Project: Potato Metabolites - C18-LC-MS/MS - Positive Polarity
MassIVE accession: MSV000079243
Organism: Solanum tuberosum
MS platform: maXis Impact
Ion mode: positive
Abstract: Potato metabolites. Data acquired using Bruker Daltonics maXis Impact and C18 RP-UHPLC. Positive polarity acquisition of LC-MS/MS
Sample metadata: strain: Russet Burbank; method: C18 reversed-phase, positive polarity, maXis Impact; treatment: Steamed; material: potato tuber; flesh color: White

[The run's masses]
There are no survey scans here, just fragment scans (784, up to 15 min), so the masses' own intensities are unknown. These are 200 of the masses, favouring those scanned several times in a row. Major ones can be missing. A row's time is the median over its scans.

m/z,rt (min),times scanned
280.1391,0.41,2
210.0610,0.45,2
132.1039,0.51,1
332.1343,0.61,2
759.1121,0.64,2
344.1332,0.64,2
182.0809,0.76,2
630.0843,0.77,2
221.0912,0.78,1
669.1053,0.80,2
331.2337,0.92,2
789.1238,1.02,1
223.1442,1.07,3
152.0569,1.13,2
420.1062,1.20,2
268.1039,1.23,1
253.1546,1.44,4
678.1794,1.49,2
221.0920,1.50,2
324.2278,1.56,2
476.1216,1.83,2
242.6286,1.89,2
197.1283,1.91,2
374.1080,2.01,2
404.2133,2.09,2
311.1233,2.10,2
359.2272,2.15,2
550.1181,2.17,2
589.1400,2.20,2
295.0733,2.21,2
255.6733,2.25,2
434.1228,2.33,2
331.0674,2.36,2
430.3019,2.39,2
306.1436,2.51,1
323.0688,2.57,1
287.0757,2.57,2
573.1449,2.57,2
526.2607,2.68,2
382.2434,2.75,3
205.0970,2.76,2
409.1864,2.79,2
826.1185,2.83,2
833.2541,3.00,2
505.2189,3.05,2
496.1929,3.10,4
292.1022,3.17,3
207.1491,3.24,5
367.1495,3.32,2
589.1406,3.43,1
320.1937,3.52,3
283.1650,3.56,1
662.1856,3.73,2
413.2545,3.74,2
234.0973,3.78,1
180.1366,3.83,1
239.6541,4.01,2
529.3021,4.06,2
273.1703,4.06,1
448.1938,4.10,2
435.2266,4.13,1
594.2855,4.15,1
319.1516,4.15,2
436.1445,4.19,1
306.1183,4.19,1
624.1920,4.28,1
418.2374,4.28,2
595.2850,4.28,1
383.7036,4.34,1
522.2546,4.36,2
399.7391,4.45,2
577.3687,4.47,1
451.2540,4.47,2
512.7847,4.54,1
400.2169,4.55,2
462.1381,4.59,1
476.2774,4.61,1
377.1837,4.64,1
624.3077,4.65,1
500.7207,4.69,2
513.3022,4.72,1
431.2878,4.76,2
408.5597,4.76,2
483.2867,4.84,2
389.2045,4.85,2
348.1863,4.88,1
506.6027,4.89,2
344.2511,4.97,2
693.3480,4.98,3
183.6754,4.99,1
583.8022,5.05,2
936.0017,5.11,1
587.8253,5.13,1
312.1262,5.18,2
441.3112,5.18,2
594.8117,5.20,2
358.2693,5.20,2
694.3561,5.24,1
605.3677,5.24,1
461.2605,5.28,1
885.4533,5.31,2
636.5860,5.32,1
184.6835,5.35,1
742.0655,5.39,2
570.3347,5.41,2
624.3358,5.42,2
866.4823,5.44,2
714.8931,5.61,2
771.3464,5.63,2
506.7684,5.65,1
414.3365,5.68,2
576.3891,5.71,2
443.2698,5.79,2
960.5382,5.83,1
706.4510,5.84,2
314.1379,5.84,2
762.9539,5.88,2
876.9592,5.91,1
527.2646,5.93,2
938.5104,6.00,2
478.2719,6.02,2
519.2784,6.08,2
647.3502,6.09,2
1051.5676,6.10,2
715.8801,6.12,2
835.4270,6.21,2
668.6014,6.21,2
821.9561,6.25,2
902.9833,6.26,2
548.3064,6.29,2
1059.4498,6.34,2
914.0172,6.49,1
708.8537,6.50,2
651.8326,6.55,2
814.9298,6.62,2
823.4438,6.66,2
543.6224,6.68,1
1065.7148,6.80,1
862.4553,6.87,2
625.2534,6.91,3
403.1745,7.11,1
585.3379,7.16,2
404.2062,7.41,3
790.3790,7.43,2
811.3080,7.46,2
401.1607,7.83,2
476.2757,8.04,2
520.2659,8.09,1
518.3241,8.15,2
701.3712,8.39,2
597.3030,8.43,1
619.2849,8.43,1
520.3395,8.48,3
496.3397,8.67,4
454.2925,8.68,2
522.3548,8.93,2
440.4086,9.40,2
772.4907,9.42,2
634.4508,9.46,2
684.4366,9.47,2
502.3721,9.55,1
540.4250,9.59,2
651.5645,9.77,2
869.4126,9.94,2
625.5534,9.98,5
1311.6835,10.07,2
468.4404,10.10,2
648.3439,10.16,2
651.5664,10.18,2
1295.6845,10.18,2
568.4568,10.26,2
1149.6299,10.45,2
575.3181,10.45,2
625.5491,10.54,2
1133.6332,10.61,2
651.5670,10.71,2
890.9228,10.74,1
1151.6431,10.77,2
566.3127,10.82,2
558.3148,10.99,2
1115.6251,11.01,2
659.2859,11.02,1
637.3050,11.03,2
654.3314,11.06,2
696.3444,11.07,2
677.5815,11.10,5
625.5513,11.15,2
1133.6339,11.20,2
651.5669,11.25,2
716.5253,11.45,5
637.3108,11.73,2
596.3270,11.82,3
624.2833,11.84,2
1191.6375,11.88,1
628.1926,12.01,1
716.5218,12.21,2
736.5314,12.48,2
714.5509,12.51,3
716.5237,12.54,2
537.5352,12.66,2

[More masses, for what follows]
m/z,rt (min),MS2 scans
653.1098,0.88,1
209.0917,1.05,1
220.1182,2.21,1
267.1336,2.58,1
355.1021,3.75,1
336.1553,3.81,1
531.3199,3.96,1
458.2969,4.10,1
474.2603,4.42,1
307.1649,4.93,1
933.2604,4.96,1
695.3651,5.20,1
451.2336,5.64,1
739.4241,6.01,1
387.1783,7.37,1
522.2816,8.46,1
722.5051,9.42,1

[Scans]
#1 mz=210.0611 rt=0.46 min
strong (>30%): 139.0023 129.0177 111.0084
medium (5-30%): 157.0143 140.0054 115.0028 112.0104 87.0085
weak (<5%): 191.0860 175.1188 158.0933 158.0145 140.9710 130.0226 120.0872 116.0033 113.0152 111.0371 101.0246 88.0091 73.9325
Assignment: Likely Citric acid, O=C(O)CC(O)(CC(=O)O)C(=O)O (C6H8O7, [M+NH4]+). Estimated probability 0.78. Class: Carboxylic acids and derivatives.
Chance of each structure for C6H8O7 [M+NH4]+:
Citric acid, O=C(O)CC(O)(CC(=O)O)C(=O)O 78%
none of these 22%
Annotated peaks:
87.0085: C3H3O3+
111.0084: C5H3O3+
115.0028: C4H3O4+
129.0177: C5H5O4+
157.0143: C6H5O5+ loss of 2 H2O + NH3

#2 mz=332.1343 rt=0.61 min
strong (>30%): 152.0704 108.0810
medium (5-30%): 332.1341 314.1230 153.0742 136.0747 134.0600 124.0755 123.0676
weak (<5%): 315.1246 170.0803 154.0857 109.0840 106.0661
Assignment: [M+H]+ of C14H21NO8; a weak lead is Pyridoxine + O-Hex, Cc1ncc(COC2OC(CO)C(O)C(O)C2O)c(CO)c1O or something close to it. Estimated probability 0.68. Class: Pyridines and derivatives.
Chance of each structure for C14H21NO8 [M+H]+:
Pyridoxine + O-Hex, Cc1ncc(COC2OC(CO)C(O)C(O)C2O)c(CO)c1O 24%
Cc1ncc(COCC2OC(O)C(O)C(O)C2O)c(CO)c1O 6%
Cc1ncc(COC2(CO)OC(CO)C(O)C2O)c(CO)c1O 4%
none of these 66%
Annotated peaks:
108.0810: C7H10N+
124.0755: C7H10NO+
134.0600: C8H8NO+
136.0747: C8H10NO+
152.0704: C8H10NO2+
314.1230: C14H20NO7+ loss of H2O
332.1341: C14H22NO8+ (precursor)

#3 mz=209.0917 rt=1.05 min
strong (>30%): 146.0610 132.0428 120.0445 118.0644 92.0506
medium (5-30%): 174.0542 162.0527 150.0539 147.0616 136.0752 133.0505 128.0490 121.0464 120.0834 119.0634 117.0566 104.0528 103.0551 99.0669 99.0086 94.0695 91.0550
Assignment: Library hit: Kynurenine; C10H12N2O3; [M+H]+; Nc1ccccc1C(=O)CC(N)C(=O)O. A positional isomer or stereoisomer could give the same spectrum.
Annotated peaks:
91.0550: C7H7+
92.0506: C6H6N+ (*c1ccccc1N)
99.0086: C4H3O3+
118.0644: C8H8N+ loss of C2H5NO3
120.0445: C7H6NO+ (*C(=O)c1ccccc1N)
128.0490: C9H6N+
136.0752: C8H10NO+ (*CC(=O)c1ccccc1N)
146.0610: C9H8NO+ loss of CH5NO2
174.0542: C10H8NO2+ loss of H2O + NH3

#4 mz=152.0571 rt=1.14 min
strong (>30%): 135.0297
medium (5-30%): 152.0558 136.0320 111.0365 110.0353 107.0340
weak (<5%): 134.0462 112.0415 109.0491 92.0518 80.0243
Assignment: [M+H]+, C5H5N5O, Nc1nc(=O)c2[nH]cnc2[nH]1, guanine [level 2] Alternative with the same formula: Isoguanine (Nc1nc(=O)[nH]c2nc[nH]c12).
Annotated peaks:
110.0353: C4H4N3O+ loss of CH2N2
134.0462: C5H4N5+ loss of H2O
135.0297: C5H3N4O+ loss of NH3
152.0558: C5H6N5O+ (precursor)

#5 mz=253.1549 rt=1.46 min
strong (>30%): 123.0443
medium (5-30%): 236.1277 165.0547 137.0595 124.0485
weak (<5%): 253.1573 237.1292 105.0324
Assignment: Likely N-(4-aminobutyl)-3-(3,4-dihydroxyphenyl)propanimidic acid, NCCCCNC(=O)CCc1ccc(O)c(O)c1 (C13H20N2O3, [M+H]+). Estimated probability 0.73. Class: Phenols.
Chance of each structure for C13H20N2O3 [M+H]+:
N-(4-aminobutyl)-3-(3,4-dihydroxyphenyl)propanimidic acid, NCCCCNC(=O)CCc1ccc(O)c(O)c1 73%
none of these 27%
Annotated peaks:
123.0443: C7H7O2+ (*Cc1ccc(O)c(O)c1)
137.0595: C8H9O2+ (*CCc1ccc(O)c(O)c1)
165.0547: C9H9O3+ (*C(=O)CCc1ccc(O)c(O)c1)
236.1277: C13H18NO3+ loss of NH3
253.1573: C13H21N2O3+ (precursor)

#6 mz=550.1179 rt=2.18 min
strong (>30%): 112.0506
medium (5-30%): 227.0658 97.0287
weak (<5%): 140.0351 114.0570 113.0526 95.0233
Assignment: [M+H]+ of C18H24N5O13P; a weak lead is Nc1ccn(C2OC(COP(=O)(O)OC3C(O)C(CO)OC3n3ccc(=O)[nH]c3=O)C(O)C2O)c(=O)n1 or something close to it. Estimated probability 0.52. Class: Pyrimidine nucleotides.
Annotated peaks:
97.0287: C5H5O2+
112.0506: C4H6N3O+

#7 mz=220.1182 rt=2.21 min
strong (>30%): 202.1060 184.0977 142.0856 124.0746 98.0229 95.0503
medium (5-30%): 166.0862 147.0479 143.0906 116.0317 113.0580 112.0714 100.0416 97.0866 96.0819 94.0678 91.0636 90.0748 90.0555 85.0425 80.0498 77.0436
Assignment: Likely pantothenic acid, CC(C)(CO)C(O)C(=O)NCCC(=O)O (C9H17NO5, [M+H]+). Estimated probability 0.89. Class: Organooxygen compounds.
Chance of each structure for C9H17NO5 [M+H]+:
pantothenic acid, CC(C)(CO)C(O)C(=O)NCCC(=O)O 89%
none of these 11%
Annotated peaks:
80.0498: C5H6N+
90.0555: C3H8NO2+
95.0503: C6H7O+
96.0819: C6H10N+
98.0229: C4H4NO2+
124.0746: C7H10NO+
142.0856: C7H12NO2+ loss of C2H6O3
166.0862: C9H12NO2+ loss of 3 H2O
184.0977: C9H14NO3+ loss of 2 H2O
202.1060: C9H16NO4+ loss of H2O

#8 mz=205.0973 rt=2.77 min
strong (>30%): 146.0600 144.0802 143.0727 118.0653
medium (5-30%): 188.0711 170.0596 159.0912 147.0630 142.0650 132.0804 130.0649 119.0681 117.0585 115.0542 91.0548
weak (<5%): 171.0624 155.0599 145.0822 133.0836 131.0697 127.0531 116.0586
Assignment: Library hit: Tryptophan; C11H12N2O2; [M+H]+; NC(Cc1c[nH]c2ccccc12)C(=O)O.
Annotated peaks:
91.0548: C7H7+
115.0542: C9H7+ loss of C2H6N2O2
118.0653: C8H8N+ (*c1c[nH]c2ccccc12)
127.0531: C10H7+ loss of CH6N2O2
130.0649: C9H8N+ indolylmethyl (quinolinium)
132.0804: C9H10N+ (*Cc1c[nH]c2ccccc12)
142.0650: C10H8N+ loss of CH5NO2
144.0802: C10H10N+ loss of CH3NO2
146.0600: C9H8NO+ loss of C2H5NO
159.0912: C10H11N2+ tryptophan immonium
170.0596: C11H8NO+ loss of H2O + NH3
188.0711: C11H10NO2+ loss of NH3

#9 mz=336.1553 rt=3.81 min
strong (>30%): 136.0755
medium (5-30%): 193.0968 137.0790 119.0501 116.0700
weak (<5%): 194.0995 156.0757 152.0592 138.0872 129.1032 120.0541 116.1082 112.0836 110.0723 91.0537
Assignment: [M+H]+ of C16H21N3O5; a weak lead is Gly-Tyr-Pro, NCC(=O)NC(Cc1ccc(O)cc1)C(=O)N1CCCC1C(=O)O or something close to it. Estimated probability 0.51.
Chance of each structure for C16H21N3O5 [M+H]+:
Gly-Tyr-Pro, NCC(=O)NC(Cc1ccc(O)cc1)C(=O)N1CCCC1C(=O)O 43%
Tyr-Gly-Pro, NC(Cc1ccc(O)cc1)C(=O)NCC(=O)N1CCCC1C(=O)O 5%
none of these 52%
Annotated peaks:
116.0700: C5H10NO2+
119.0501: C8H7O+
136.0755: C8H10NO+
193.0968: C10H13N2O2+

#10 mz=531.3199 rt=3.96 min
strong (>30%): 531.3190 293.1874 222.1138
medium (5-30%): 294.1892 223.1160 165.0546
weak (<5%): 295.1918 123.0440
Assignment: Likely Kukoamine A, O=C(CCc1ccc(O)c(O)c1)NCCCNCCCCNCCCNC(=O)CCc1ccc(O)c(O)c1 (C28H42N4O6, [M+H]+). Estimated probability 0.80.
Chance of each structure for C28H42N4O6 [M+H]+:
Kukoamine A, O=C(CCc1ccc(O)c(O)c1)NCCCNCCCCNCCCNC(=O)CCc1ccc(O)c(O)c1 80%
Kukoamine B, NCCCN(CCCCNCCCNC(=O)CCc1ccc(O)c(O)c1)C(=O)CCc1ccc(O)c(O)c1 14%
none of these 6%
Annotated peaks:
123.0440: C7H7O2+ (*Cc1ccc(O)c(O)c1)
165.0546: C9H9O3+ (*C(=O)CCc1ccc(O)c(O)c1)
222.1138: C12H16NO3+ (*CCCNC(=O)CCc1ccc(O)c(O)c1)
531.3190: C28H43N4O6+ (precursor)

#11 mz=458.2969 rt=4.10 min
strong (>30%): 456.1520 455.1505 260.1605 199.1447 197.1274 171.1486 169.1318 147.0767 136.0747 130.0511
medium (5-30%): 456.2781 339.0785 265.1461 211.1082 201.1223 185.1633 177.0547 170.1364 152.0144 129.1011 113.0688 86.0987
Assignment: [M+H]+ of C21H39N5O6; a weak lead is CCC(C)C(NC(=O)C(NC(=O)C(N)C(C)C)C(C)C)C(=O)NC(CCC(N)=O)C(=O)O or something close to it. A better scan would help confirm this. Estimated probability 0.52.
Chance of each structure for C21H39N5O6 [M+H]+:
CCC(C)C(NC(=O)C(NC(=O)C(N)C(C)C)C(C)C)C(=O)NC(CCC(N)=O)C(=O)O 27%
CC(C)CC(NC(=O)C(NC(=O)C(N)C(C)C)C(C)C)C(=O)NC(CCC(N)=O)C(=O)O (in silico) 10%
none of these 63%
Annotated peaks:
130.0511: C5H8NO3+
136.0747: C8H10NO+
147.0767: C5H11N2O3+
171.1486: C9H19N2O+
177.0547: C10H9O3+
197.1274: C10H17N2O2+
199.1447: C10H19N2O2+
201.1223: C9H17N2O3+
211.1082: C10H15N2O3+
260.1605: C11H22N3O4+

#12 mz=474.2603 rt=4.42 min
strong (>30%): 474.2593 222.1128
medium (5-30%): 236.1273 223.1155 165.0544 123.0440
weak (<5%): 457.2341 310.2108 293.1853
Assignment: Likely Di-dihydrocaffeoyl spermidine, O=C(CCc1ccc(O)c(O)c1)NCCCCNCCCNC(=O)CCc1ccc(O)c(O)c1 (C25H35N3O6, [M+H]+). Estimated probability 0.81. Class: Phenols.
Chance of each structure for C25H35N3O6 [M+H]+:
Di-dihydrocaffeoyl spermidine, O=C(CCc1ccc(O)c(O)c1)NCCCCNCCCNC(=O)CCc1ccc(O)c(O)c1 81%
NCCCCN(CCCNC(=O)CCc1ccc(O)c(O)c1)C(=O)CCc1ccc(O)c(O)c1 6%
NCCCNCCCCN(C(=O)CCc1ccc(O)c(O)c1)C(=O)CCc1ccc(O)c(O)c1 3%
NCCCN(CCCCNC(=O)CCc1ccc(O)c(O)c1)C(=O)CCc1ccc(O)c(O)c1 3%
none of these 7%
Annotated peaks:
123.0440: C7H7O2+ (*Cc1ccc(O)c(O)c1)
165.0544: C9H9O3+ (*C(=O)CCc1ccc(O)c(O)c1)
222.1128: C12H16NO3+ (*CCCNC(=O)CCc1ccc(O)c(O)c1)
236.1273: C13H18NO3+ (*CCCCNC(=O)CCc1ccc(O)c(O)c1)
474.2593: C25H36N3O6+ (precursor)

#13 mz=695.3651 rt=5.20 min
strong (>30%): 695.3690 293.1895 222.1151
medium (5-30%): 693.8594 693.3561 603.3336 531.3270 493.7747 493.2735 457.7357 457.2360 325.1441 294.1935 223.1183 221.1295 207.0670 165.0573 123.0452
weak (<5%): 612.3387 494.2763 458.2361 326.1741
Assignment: [M+H]+ of C37H50N4O9; a weak lead is NCCCN(CCCCN(CCCNC(=O)CCc1ccc(O)c(O)c1)C(=O)CCc1ccc(O)c(O)c1)C(=O)CCc1ccc(O)c(O)c1 or something close to it. Estimated probability 0.50.
Chance of each structure for C37H50N4O9 [M+H]+:
NCCCN(CCCCN(CCCNC(=O)CCc1ccc(O)c(O)c1)C(=O)CCc1ccc(O)c(O)c1)C(=O)CCc1ccc(O)c(O)c1 23%
O=C(CCc1ccc(O)c(O)c1)NCCCNCCCCN(CCCNC(=O)CCc1ccc(O)c(O)c1)C(=O)CCc1ccc(O)c(O)c1 (in silico) 9%
none of these 68%
Annotated peaks:
123.0452: C7H7O2+
221.1295: C12H17N2O2+
293.1895: C21H25O+
326.1741: C20H24NO3+
603.3336: C31H47N4O8+ loss of C6H4O
695.3690: C37H51N4O9+ (precursor)

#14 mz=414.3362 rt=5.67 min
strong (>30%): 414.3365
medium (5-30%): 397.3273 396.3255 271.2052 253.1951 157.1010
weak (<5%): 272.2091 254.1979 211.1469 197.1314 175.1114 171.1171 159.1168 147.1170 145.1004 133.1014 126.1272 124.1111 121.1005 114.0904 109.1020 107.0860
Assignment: Neutral formula C27H43NO2 ([M+H]+); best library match Solasodine, SMILES CC1CCC2(NC1)OC1CC3C4CC=C5CC(O)CCC5(C)C4CCC3(C)C1C2C.
Annotated peaks:
107.0860: C8H11+
109.1020: C8H13+
114.0904: C6H12NO+
121.1005: C9H13+
124.1111: C8H14N+
126.1272: C8H16N+
133.1014: C10H13+
145.1004: C11H13+
147.1170: C11H15+
157.1010: C12H13+
159.1168: C12H15+
171.1171: C13H15+
175.1114: C12H15O+
197.1314: C15H17+
211.1469: C16H19+
253.1951: C19H25+
271.2052: C19H27O+
396.3255: C27H42NO+ loss of H2O
414.3365: C27H44NO2+ (precursor)

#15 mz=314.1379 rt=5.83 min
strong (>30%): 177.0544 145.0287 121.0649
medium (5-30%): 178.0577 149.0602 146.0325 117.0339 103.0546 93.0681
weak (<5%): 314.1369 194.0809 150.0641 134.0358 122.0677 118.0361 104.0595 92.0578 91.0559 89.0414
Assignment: feruloyltyramine, C18H19NO4, [M+H]+, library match (level 2). SMILES COc1cc(C=CC(O)=NCCc2ccc(O)cc2)ccc1O Isomers are not excluded.
Annotated peaks:
103.0546: C8H7+
117.0339: C8H5O+
121.0649: C8H9O+ (*CCc1ccc(O)cc1)
145.0287: C9H5O2+
149.0602: C9H9O2+ (*C=Cc1ccc(O)c(OC)c1)
177.0544: C10H9O3+
194.0809: C10H12NO3+ (*N=C(O)C=Cc1ccc(O)c(OC)c1)
314.1369: C18H20NO4+ (precursor)

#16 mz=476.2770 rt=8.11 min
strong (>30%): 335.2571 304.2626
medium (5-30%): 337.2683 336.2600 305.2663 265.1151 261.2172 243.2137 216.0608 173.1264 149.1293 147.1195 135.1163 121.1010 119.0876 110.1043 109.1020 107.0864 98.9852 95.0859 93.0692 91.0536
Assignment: Fragments are those of a lysophosphatidylethanolamine. Mass fits LPE 18:3, C23H42NO7P, as [M+H]+.
Annotated peaks:
91.0536: C7H7+
93.0692: C7H9+
95.0859: C7H11+
98.9852: H4O4P+
107.0864: C8H11+
109.1020: C8H13+
121.1010: C9H13+
135.1163: C10H15+
304.2626: C20H34NO+
335.2571: C21H35O3+

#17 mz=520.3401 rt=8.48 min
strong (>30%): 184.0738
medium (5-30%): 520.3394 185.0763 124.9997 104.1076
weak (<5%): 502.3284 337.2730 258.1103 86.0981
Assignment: Level 3: LPC 18:2 | C26H50NO7P | [M+H]+. The chain is known only by its carbons and double bonds.
Annotated peaks:
104.1076: C5H14NO+
124.9997: C2H6O4P+
184.0738: C5H15NO4P+
520.3394: C26H51NO7P+ (precursor)

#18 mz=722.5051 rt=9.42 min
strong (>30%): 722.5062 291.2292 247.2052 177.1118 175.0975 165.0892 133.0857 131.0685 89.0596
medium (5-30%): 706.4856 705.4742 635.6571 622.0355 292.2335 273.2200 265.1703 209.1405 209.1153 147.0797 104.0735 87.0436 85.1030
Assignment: [M+NH4]+ of C37H68O12; a weak lead is CCCCCCCCCc1ccc(OCCOCCOCCOCCOCCOCCOCCOCCOCCOCCOCCO)cc1 or something close to it. Estimated probability 0.51.
Chance of each structure for C37H68O12 [M+NH4]+:
CCCCCCCCCc1ccc(OCCOCCOCCOCCOCCOCCOCCOCCOCCOCCOCCO)cc1 26%
CCCCCCC(C)(C)c1ccc(OCCOCCOCCOCCOCCOCCOCCOCCOCCOCCOCCO)cc1 14%
CCC(C)CCC(CC)c1ccc(OCCOCCOCCOCCOCCOCCOCCOCCOCCOCCOCCO)cc1 3%
none of these 57%
Annotated peaks:
87.0436: C4H7O2+
89.0596: C4H9O2+
133.0857: C6H13O3+
147.0797: C10H11O+
175.0975: C8H15O4+
177.1118: C8H17O4+
209.1153: C12H17O3+
247.2052: C17H27O+
273.2200: C19H29O+
291.2292: C19H31O2+
705.4742: C37H69O12+ loss of NH3
722.5062: C37H72NO12+ (precursor)

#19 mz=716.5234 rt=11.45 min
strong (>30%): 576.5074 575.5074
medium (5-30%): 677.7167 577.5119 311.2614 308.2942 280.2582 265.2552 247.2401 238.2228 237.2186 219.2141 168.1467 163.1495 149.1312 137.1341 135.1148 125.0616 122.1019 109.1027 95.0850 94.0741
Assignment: phosphatidylethanolamine; PE 34:2; C39H74NO8P; [M+H]+.
Annotated peaks:
95.0850: C7H11+
149.1312: C11H17+
163.1495: C12H19+
247.2401: C18H31+
308.2942: C20H38NO+
575.5074: C37H67O4+
576.5074: C33H71NO4P+

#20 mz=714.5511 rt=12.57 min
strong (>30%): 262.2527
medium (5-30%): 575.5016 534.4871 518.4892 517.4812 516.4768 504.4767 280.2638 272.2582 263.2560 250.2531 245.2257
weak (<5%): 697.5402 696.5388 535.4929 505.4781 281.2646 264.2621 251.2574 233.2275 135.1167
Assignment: A weak lead: HexCer 34:2;O3, C40H75NO9, [M+H]+. Estimated probability 0.53.
Annotated peaks:
233.2275: C17H29+
245.2257: C18H29+
250.2531: C17H32N+
262.2527: C18H32N+
272.2582: C16H34NO2+
280.2638: C18H34NO+
504.4767: C33H62NO2+
516.4768: C34H62NO2+
518.4892: C34H64NO2+
534.4871: C34H64NO3+
575.5016: C37H67O4+
696.5388: C40H74NO8+ loss of H2O

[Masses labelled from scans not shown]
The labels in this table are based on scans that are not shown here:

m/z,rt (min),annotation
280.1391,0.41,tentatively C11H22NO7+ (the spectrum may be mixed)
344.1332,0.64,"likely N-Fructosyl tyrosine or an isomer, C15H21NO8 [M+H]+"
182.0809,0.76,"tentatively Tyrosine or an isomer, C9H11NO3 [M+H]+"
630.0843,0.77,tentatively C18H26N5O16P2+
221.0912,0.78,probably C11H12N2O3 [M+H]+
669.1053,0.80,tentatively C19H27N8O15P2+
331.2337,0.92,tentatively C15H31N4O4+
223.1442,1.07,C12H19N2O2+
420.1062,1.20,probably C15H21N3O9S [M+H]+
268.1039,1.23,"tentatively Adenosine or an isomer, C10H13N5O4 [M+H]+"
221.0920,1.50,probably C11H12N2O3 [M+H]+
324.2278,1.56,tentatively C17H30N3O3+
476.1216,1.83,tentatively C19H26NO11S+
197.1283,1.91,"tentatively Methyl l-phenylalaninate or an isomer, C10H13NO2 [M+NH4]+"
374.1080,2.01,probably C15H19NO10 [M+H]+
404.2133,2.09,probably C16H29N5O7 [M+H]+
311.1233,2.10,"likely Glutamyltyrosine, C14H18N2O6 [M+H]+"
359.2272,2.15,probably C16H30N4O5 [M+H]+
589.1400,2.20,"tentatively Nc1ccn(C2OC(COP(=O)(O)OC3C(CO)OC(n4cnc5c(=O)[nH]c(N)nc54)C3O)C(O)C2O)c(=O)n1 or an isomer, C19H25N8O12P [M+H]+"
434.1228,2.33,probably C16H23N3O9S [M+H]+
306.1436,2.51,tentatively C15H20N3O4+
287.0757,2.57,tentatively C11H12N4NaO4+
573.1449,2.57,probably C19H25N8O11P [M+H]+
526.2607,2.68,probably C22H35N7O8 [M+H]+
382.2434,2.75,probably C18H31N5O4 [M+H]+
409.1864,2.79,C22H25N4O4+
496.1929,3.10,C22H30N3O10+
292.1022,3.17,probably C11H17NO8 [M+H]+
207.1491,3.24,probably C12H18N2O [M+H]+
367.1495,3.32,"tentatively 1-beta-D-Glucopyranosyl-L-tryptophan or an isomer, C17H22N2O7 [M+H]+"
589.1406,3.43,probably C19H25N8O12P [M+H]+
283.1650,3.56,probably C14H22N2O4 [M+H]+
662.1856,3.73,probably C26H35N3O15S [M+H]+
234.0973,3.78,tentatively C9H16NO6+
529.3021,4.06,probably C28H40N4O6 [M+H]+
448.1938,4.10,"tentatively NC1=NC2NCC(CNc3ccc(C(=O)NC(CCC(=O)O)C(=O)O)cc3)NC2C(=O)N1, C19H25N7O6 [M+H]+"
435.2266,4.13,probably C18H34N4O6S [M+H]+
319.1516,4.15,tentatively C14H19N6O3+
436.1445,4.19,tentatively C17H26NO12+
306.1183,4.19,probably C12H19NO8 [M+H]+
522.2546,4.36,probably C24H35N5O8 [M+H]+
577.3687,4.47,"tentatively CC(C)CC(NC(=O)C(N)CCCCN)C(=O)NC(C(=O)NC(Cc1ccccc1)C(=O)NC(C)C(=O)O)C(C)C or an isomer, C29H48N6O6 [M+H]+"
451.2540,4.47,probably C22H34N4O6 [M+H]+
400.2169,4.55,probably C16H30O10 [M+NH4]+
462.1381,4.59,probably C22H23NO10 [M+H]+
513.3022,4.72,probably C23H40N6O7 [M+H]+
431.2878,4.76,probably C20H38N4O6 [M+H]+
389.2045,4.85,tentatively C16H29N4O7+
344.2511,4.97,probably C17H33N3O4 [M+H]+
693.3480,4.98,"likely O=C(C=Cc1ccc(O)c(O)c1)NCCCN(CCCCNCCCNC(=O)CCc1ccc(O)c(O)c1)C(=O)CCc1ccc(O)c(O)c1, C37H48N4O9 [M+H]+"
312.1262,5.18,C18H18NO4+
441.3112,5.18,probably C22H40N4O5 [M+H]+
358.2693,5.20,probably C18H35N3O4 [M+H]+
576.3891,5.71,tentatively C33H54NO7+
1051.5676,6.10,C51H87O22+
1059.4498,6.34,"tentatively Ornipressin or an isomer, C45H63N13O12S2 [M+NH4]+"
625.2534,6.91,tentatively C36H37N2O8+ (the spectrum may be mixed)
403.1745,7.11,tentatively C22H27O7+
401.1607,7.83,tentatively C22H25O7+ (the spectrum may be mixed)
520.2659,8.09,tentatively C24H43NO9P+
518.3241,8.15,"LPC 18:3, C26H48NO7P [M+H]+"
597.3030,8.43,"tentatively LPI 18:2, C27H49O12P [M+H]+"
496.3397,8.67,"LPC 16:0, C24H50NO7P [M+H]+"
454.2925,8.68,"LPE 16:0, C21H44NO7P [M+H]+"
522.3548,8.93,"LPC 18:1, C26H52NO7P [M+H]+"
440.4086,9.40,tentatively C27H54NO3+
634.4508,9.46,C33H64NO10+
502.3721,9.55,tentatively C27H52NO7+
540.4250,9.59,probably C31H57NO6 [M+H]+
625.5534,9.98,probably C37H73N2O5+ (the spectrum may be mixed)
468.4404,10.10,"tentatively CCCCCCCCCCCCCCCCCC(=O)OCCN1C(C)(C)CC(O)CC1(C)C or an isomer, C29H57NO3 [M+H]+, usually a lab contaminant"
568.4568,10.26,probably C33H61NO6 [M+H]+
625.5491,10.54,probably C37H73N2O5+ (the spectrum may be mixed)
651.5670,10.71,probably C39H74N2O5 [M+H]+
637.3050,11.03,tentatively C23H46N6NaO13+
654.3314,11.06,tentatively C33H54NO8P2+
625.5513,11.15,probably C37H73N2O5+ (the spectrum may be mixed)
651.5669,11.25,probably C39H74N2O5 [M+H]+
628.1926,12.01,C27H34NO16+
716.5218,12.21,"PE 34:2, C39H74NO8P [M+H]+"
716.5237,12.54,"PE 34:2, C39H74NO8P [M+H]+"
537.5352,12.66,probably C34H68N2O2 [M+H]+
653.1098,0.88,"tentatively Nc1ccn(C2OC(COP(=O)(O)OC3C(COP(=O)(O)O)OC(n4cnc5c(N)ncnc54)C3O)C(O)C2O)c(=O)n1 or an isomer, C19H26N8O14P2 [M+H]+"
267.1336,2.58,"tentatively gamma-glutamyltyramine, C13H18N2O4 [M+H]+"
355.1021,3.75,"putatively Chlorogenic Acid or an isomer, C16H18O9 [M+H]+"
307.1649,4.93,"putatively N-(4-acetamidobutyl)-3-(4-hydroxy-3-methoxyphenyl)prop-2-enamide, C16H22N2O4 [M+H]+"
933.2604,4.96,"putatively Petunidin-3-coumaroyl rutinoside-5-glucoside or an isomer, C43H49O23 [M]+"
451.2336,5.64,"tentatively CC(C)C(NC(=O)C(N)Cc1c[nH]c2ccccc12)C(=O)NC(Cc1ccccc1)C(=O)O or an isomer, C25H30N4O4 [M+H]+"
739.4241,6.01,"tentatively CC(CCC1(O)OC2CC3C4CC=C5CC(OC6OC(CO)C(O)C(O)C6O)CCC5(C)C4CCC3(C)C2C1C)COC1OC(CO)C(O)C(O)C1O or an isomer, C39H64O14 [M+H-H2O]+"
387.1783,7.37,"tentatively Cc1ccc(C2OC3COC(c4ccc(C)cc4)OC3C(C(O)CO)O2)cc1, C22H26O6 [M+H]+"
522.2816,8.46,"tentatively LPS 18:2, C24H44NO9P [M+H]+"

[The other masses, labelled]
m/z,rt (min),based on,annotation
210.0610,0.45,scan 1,"likely Citric acid, C6H8O7 [M+NH4]+"
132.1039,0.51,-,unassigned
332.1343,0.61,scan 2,"tentatively Pyridoxine + O-Hex or an isomer, C14H21NO8 [M+H]+"
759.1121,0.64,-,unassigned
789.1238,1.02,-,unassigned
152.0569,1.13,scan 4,"putatively guanine or an isomer, C5H5N5O [M+H]+"
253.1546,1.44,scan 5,"likely N-(4-aminobutyl)-3-(3,4-dihydroxyphenyl)propanimidic acid, C13H20N2O3 [M+H]+"
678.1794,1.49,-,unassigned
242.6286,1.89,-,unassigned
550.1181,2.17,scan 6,"tentatively Nc1ccn(C2OC(COP(=O)(O)OC3C(O)C(CO)OC3n3ccc(=O)[nH]c3=O)C(O)C2O)c(=O)n1 or an isomer, C18H24N5O13P [M+H]+"
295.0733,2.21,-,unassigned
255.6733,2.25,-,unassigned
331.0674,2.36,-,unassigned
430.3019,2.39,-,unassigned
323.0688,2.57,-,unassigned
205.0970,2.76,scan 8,"putatively Tryptophan, C11H12N2O2 [M+H]+"
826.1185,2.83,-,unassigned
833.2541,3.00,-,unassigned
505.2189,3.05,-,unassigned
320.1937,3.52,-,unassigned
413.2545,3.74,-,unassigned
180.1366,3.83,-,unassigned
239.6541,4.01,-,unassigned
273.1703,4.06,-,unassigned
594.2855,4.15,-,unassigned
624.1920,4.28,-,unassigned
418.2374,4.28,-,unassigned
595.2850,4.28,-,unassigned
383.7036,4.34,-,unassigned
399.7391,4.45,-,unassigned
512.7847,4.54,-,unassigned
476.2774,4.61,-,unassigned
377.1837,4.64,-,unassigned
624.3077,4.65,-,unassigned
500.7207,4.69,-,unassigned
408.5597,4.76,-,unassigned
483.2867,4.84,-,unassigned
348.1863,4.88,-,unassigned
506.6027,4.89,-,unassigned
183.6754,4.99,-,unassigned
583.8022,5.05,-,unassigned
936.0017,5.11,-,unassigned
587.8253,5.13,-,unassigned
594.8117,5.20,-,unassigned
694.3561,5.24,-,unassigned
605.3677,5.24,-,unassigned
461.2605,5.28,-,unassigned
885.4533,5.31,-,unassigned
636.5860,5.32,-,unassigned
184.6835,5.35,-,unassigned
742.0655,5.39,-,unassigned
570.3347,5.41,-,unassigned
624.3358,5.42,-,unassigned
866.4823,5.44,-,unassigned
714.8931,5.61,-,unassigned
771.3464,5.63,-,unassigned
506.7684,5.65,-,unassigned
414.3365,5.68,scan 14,"putatively Solasodine, C27H43NO2 [M+H]+"
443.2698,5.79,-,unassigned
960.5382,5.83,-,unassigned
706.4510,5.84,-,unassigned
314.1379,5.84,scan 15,"putatively feruloyltyramine, C18H19NO4 [M+H]+"
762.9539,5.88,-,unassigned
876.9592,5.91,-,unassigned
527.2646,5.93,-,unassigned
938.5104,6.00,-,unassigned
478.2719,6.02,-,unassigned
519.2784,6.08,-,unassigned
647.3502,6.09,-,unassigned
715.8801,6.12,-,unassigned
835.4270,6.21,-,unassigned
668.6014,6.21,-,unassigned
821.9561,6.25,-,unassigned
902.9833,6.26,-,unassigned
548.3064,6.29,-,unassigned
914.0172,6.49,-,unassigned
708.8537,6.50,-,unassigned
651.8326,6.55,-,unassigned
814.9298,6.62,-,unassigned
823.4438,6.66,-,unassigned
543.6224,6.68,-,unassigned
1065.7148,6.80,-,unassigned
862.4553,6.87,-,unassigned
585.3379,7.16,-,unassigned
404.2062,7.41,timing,probably [M+NH4]+ of the molecule that gives 387.1783 (C22H26O6)
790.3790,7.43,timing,probably [2M+NH4]+ of the molecule that gives 387.1783 (C22H26O6)
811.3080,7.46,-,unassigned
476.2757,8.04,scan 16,"LPE 18:3, C23H42NO7P [M+H]+"
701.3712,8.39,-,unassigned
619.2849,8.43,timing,probably [M+Na]+ of the molecule that gives 597.3030 (tentatively LPI 18:2)
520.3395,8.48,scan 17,"LPC 18:2, C26H50NO7P [M+H]+"
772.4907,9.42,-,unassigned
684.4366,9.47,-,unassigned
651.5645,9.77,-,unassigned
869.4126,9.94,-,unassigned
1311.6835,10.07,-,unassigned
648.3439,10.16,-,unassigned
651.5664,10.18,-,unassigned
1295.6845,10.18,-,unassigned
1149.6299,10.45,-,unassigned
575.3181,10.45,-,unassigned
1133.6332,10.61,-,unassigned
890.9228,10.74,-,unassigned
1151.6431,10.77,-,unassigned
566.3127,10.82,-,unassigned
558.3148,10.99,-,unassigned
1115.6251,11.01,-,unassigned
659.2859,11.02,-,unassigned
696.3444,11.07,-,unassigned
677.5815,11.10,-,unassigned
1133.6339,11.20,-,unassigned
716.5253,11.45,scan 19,"PE 34:2, C39H74NO8P [M+H]+"
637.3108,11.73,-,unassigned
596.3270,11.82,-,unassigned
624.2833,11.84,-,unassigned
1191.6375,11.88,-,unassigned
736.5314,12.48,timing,probably [M+Na]+ of the molecule that gives 714.5509 (tentatively HexCer 34:2;O3)
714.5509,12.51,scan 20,"tentatively HexCer 34:2;O3, C40H75NO9 [M+H]+"
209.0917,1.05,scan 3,"putatively Kynurenine, C10H12N2O3 [M+H]+"
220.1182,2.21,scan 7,"likely pantothenic acid, C9H17NO5 [M+H]+"
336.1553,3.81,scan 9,"tentatively Gly-Tyr-Pro or an isomer, C16H21N3O5 [M+H]+"
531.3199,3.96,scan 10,"likely Kukoamine A, C28H42N4O6 [M+H]+"
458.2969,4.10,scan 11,"tentatively CCC(C)C(NC(=O)C(NC(=O)C(N)C(C)C)C(C)C)C(=O)NC(CCC(N)=O)C(=O)O or an isomer, C21H39N5O6 [M+H]+"
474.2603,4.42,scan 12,"likely Di-dihydrocaffeoyl spermidine, C25H35N3O6 [M+H]+"
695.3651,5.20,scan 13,"tentatively NCCCN(CCCCN(CCCNC(=O)CCc1ccc(O)c(O)c1)C(=O)CCc1ccc(O)c(O)c1)C(=O)CCc1ccc(O)c(O)c1 or an isomer, C37H50N4O9 [M+H]+"
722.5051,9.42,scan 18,"tentatively CCCCCCCCCc1ccc(OCCOCCOCCOCCOCCOCCOCCOCCOCCOCCOCCO)cc1 or an isomer, C37H68O12 [M+NH4]+, usually a lab contaminant"

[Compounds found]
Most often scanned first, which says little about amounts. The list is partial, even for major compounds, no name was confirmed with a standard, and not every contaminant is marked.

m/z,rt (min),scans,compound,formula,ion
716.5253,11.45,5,PE 34:2,C39H74NO8P,[M+H]+
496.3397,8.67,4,LPC 16:0,C24H50NO7P,[M+H]+
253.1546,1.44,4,"likely N-(4-aminobutyl)-3-(3,4-dihydroxyphenyl)propanimidic acid",C13H20N2O3,[M+H]+
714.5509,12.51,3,tentatively HexCer 34:2;O3,C40H75NO9,[M+H]+
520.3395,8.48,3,LPC 18:2,C26H50NO7P,[M+H]+
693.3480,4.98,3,likely O=C(C=Cc1ccc(O)c(O)c1)NCCCN(CCCCNCCCNC(=O)CCc1ccc(O)c(O)c1)C(=O)CCc1ccc(O)c(O)c1,C37H48N4O9,[M+H]+
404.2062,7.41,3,tentatively Cc1ccc(C2OC3COC(c4ccc(C)cc4)OC3C(C(O)CO)O2)cc1,C22H26O6,probably [M+NH4]+
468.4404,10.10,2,"tentatively CCCCCCCCCCCCCCCCCC(=O)OCCN1C(C)(C)CC(O)CC1(C)C or an isomer, usually a lab contaminant",C29H57NO3,[M+H]+
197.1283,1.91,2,tentatively Methyl l-phenylalaninate or an isomer,C10H13NO2,[M+NH4]+
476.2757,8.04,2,LPE 18:3,C23H42NO7P,[M+H]+
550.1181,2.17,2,tentatively Nc1ccn(C2OC(COP(=O)(O)OC3C(O)C(CO)OC3n3ccc(=O)[nH]c3=O)C(O)C2O)c(=O)n1 or an isomer,C18H24N5O13P,[M+H]+
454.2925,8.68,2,LPE 16:0,C21H44NO7P,[M+H]+
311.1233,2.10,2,likely Glutamyltyrosine,C14H18N2O6,[M+H]+
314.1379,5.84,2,putatively feruloyltyramine,C18H19NO4,[M+H]+
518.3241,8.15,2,LPC 18:3,C26H48NO7P,[M+H]+
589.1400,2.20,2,tentatively Nc1ccn(C2OC(COP(=O)(O)OC3C(CO)OC(n4cnc5c(=O)[nH]c(N)nc54)C3O)C(O)C2O)c(=O)n1 or an isomer,C19H25N8O12P,[M+H]+
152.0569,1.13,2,putatively guanine or an isomer,C5H5N5O,[M+H]+
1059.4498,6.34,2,tentatively Ornipressin or an isomer,C45H63N13O12S2,[M+NH4]+
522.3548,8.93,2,LPC 18:1,C26H52NO7P,[M+H]+
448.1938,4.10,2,tentatively NC1=NC2NCC(CNc3ccc(C(=O)NC(CCC(=O)O)C(=O)O)cc3)NC2C(=O)N1,C19H25N7O6,[M+H]+
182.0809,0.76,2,tentatively Tyrosine or an isomer,C9H11NO3,[M+H]+
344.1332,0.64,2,likely N-Fructosyl tyrosine or an isomer,C15H21NO8,[M+H]+
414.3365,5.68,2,putatively Solasodine,C27H43NO2,[M+H]+
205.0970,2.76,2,putatively Tryptophan,C11H12N2O2,[M+H]+
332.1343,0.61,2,tentatively Pyridoxine + O-Hex or an isomer,C14H21NO8,[M+H]+
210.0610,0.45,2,likely Citric acid,C6H8O7,[M+NH4]+
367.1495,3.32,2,tentatively 1-beta-D-Glucopyranosyl-L-tryptophan or an isomer,C17H22N2O7,[M+H]+
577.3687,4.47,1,tentatively CC(C)CC(NC(=O)C(N)CCCCN)C(=O)NC(C(=O)NC(Cc1ccccc1)C(=O)NC(C)C(=O)O)C(C)C or an isomer,C29H48N6O6,[M+H]+
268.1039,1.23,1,tentatively Adenosine or an isomer,C10H13N5O4,[M+H]+
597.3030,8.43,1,tentatively LPI 18:2,C27H49O12P,[M+H]+
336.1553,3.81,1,tentatively Gly-Tyr-Pro or an isomer,C16H21N3O5,[M+H]+
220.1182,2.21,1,likely pantothenic acid,C9H17NO5,[M+H]+
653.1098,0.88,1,tentatively Nc1ccn(C2OC(COP(=O)(O)OC3C(COP(=O)(O)O)OC(n4cnc5c(N)ncnc54)C3O)C(O)C2O)c(=O)n1 or an isomer,C19H26N8O14P2,[M+H]+
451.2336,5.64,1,tentatively CC(C)C(NC(=O)C(N)Cc1c[nH]c2ccccc12)C(=O)NC(Cc1ccccc1)C(=O)O or an isomer,C25H30N4O4,[M+H]+
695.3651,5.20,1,tentatively NCCCN(CCCCN(CCCNC(=O)CCc1ccc(O)c(O)c1)C(=O)CCc1ccc(O)c(O)c1)C(=O)CCc1ccc(O)c(O)c1 or an isomer,C37H50N4O9,[M+H]+
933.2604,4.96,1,putatively Petunidin-3-coumaroyl rutinoside-5-glucoside or an isomer,C43H49O23,[M]+
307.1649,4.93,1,putatively N-(4-acetamidobutyl)-3-(4-hydroxy-3-methoxyphenyl)prop-2-enamide,C16H22N2O4,[M+H]+
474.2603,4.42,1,likely Di-dihydrocaffeoyl spermidine,C25H35N3O6,[M+H]+
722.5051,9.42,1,"tentatively CCCCCCCCCc1ccc(OCCOCCOCCOCCOCCOCCOCCOCCOCCOCCOCCO)cc1 or an isomer, usually a lab contaminant",C37H68O12,[M+NH4]+
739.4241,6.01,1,tentatively CC(CCC1(O)OC2CC3C4CC=C5CC(OC6OC(CO)C(O)C(O)C6O)CCC5(C)C4CCC3(C)C2C1C)COC1OC(CO)C(O)C(O)C1O or an isomer,C39H64O14,[M+H-H2O]+
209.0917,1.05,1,putatively Kynurenine,C10H12N2O3,[M+H]+
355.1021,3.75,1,putatively Chlorogenic Acid or an isomer,C16H18O9,[M+H]+
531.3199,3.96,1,likely Kukoamine A,C28H42N4O6,[M+H]+
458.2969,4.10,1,tentatively CCC(C)C(NC(=O)C(NC(=O)C(N)C(C)C)C(C)C)C(=O)NC(CCC(N)=O)C(=O)O or an isomer,C21H39N5O6,[M+H]+
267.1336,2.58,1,tentatively gamma-glutamyltyramine,C13H18N2O4,[M+H]+
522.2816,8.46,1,tentatively LPS 18:2,C24H44NO9P,[M+H]+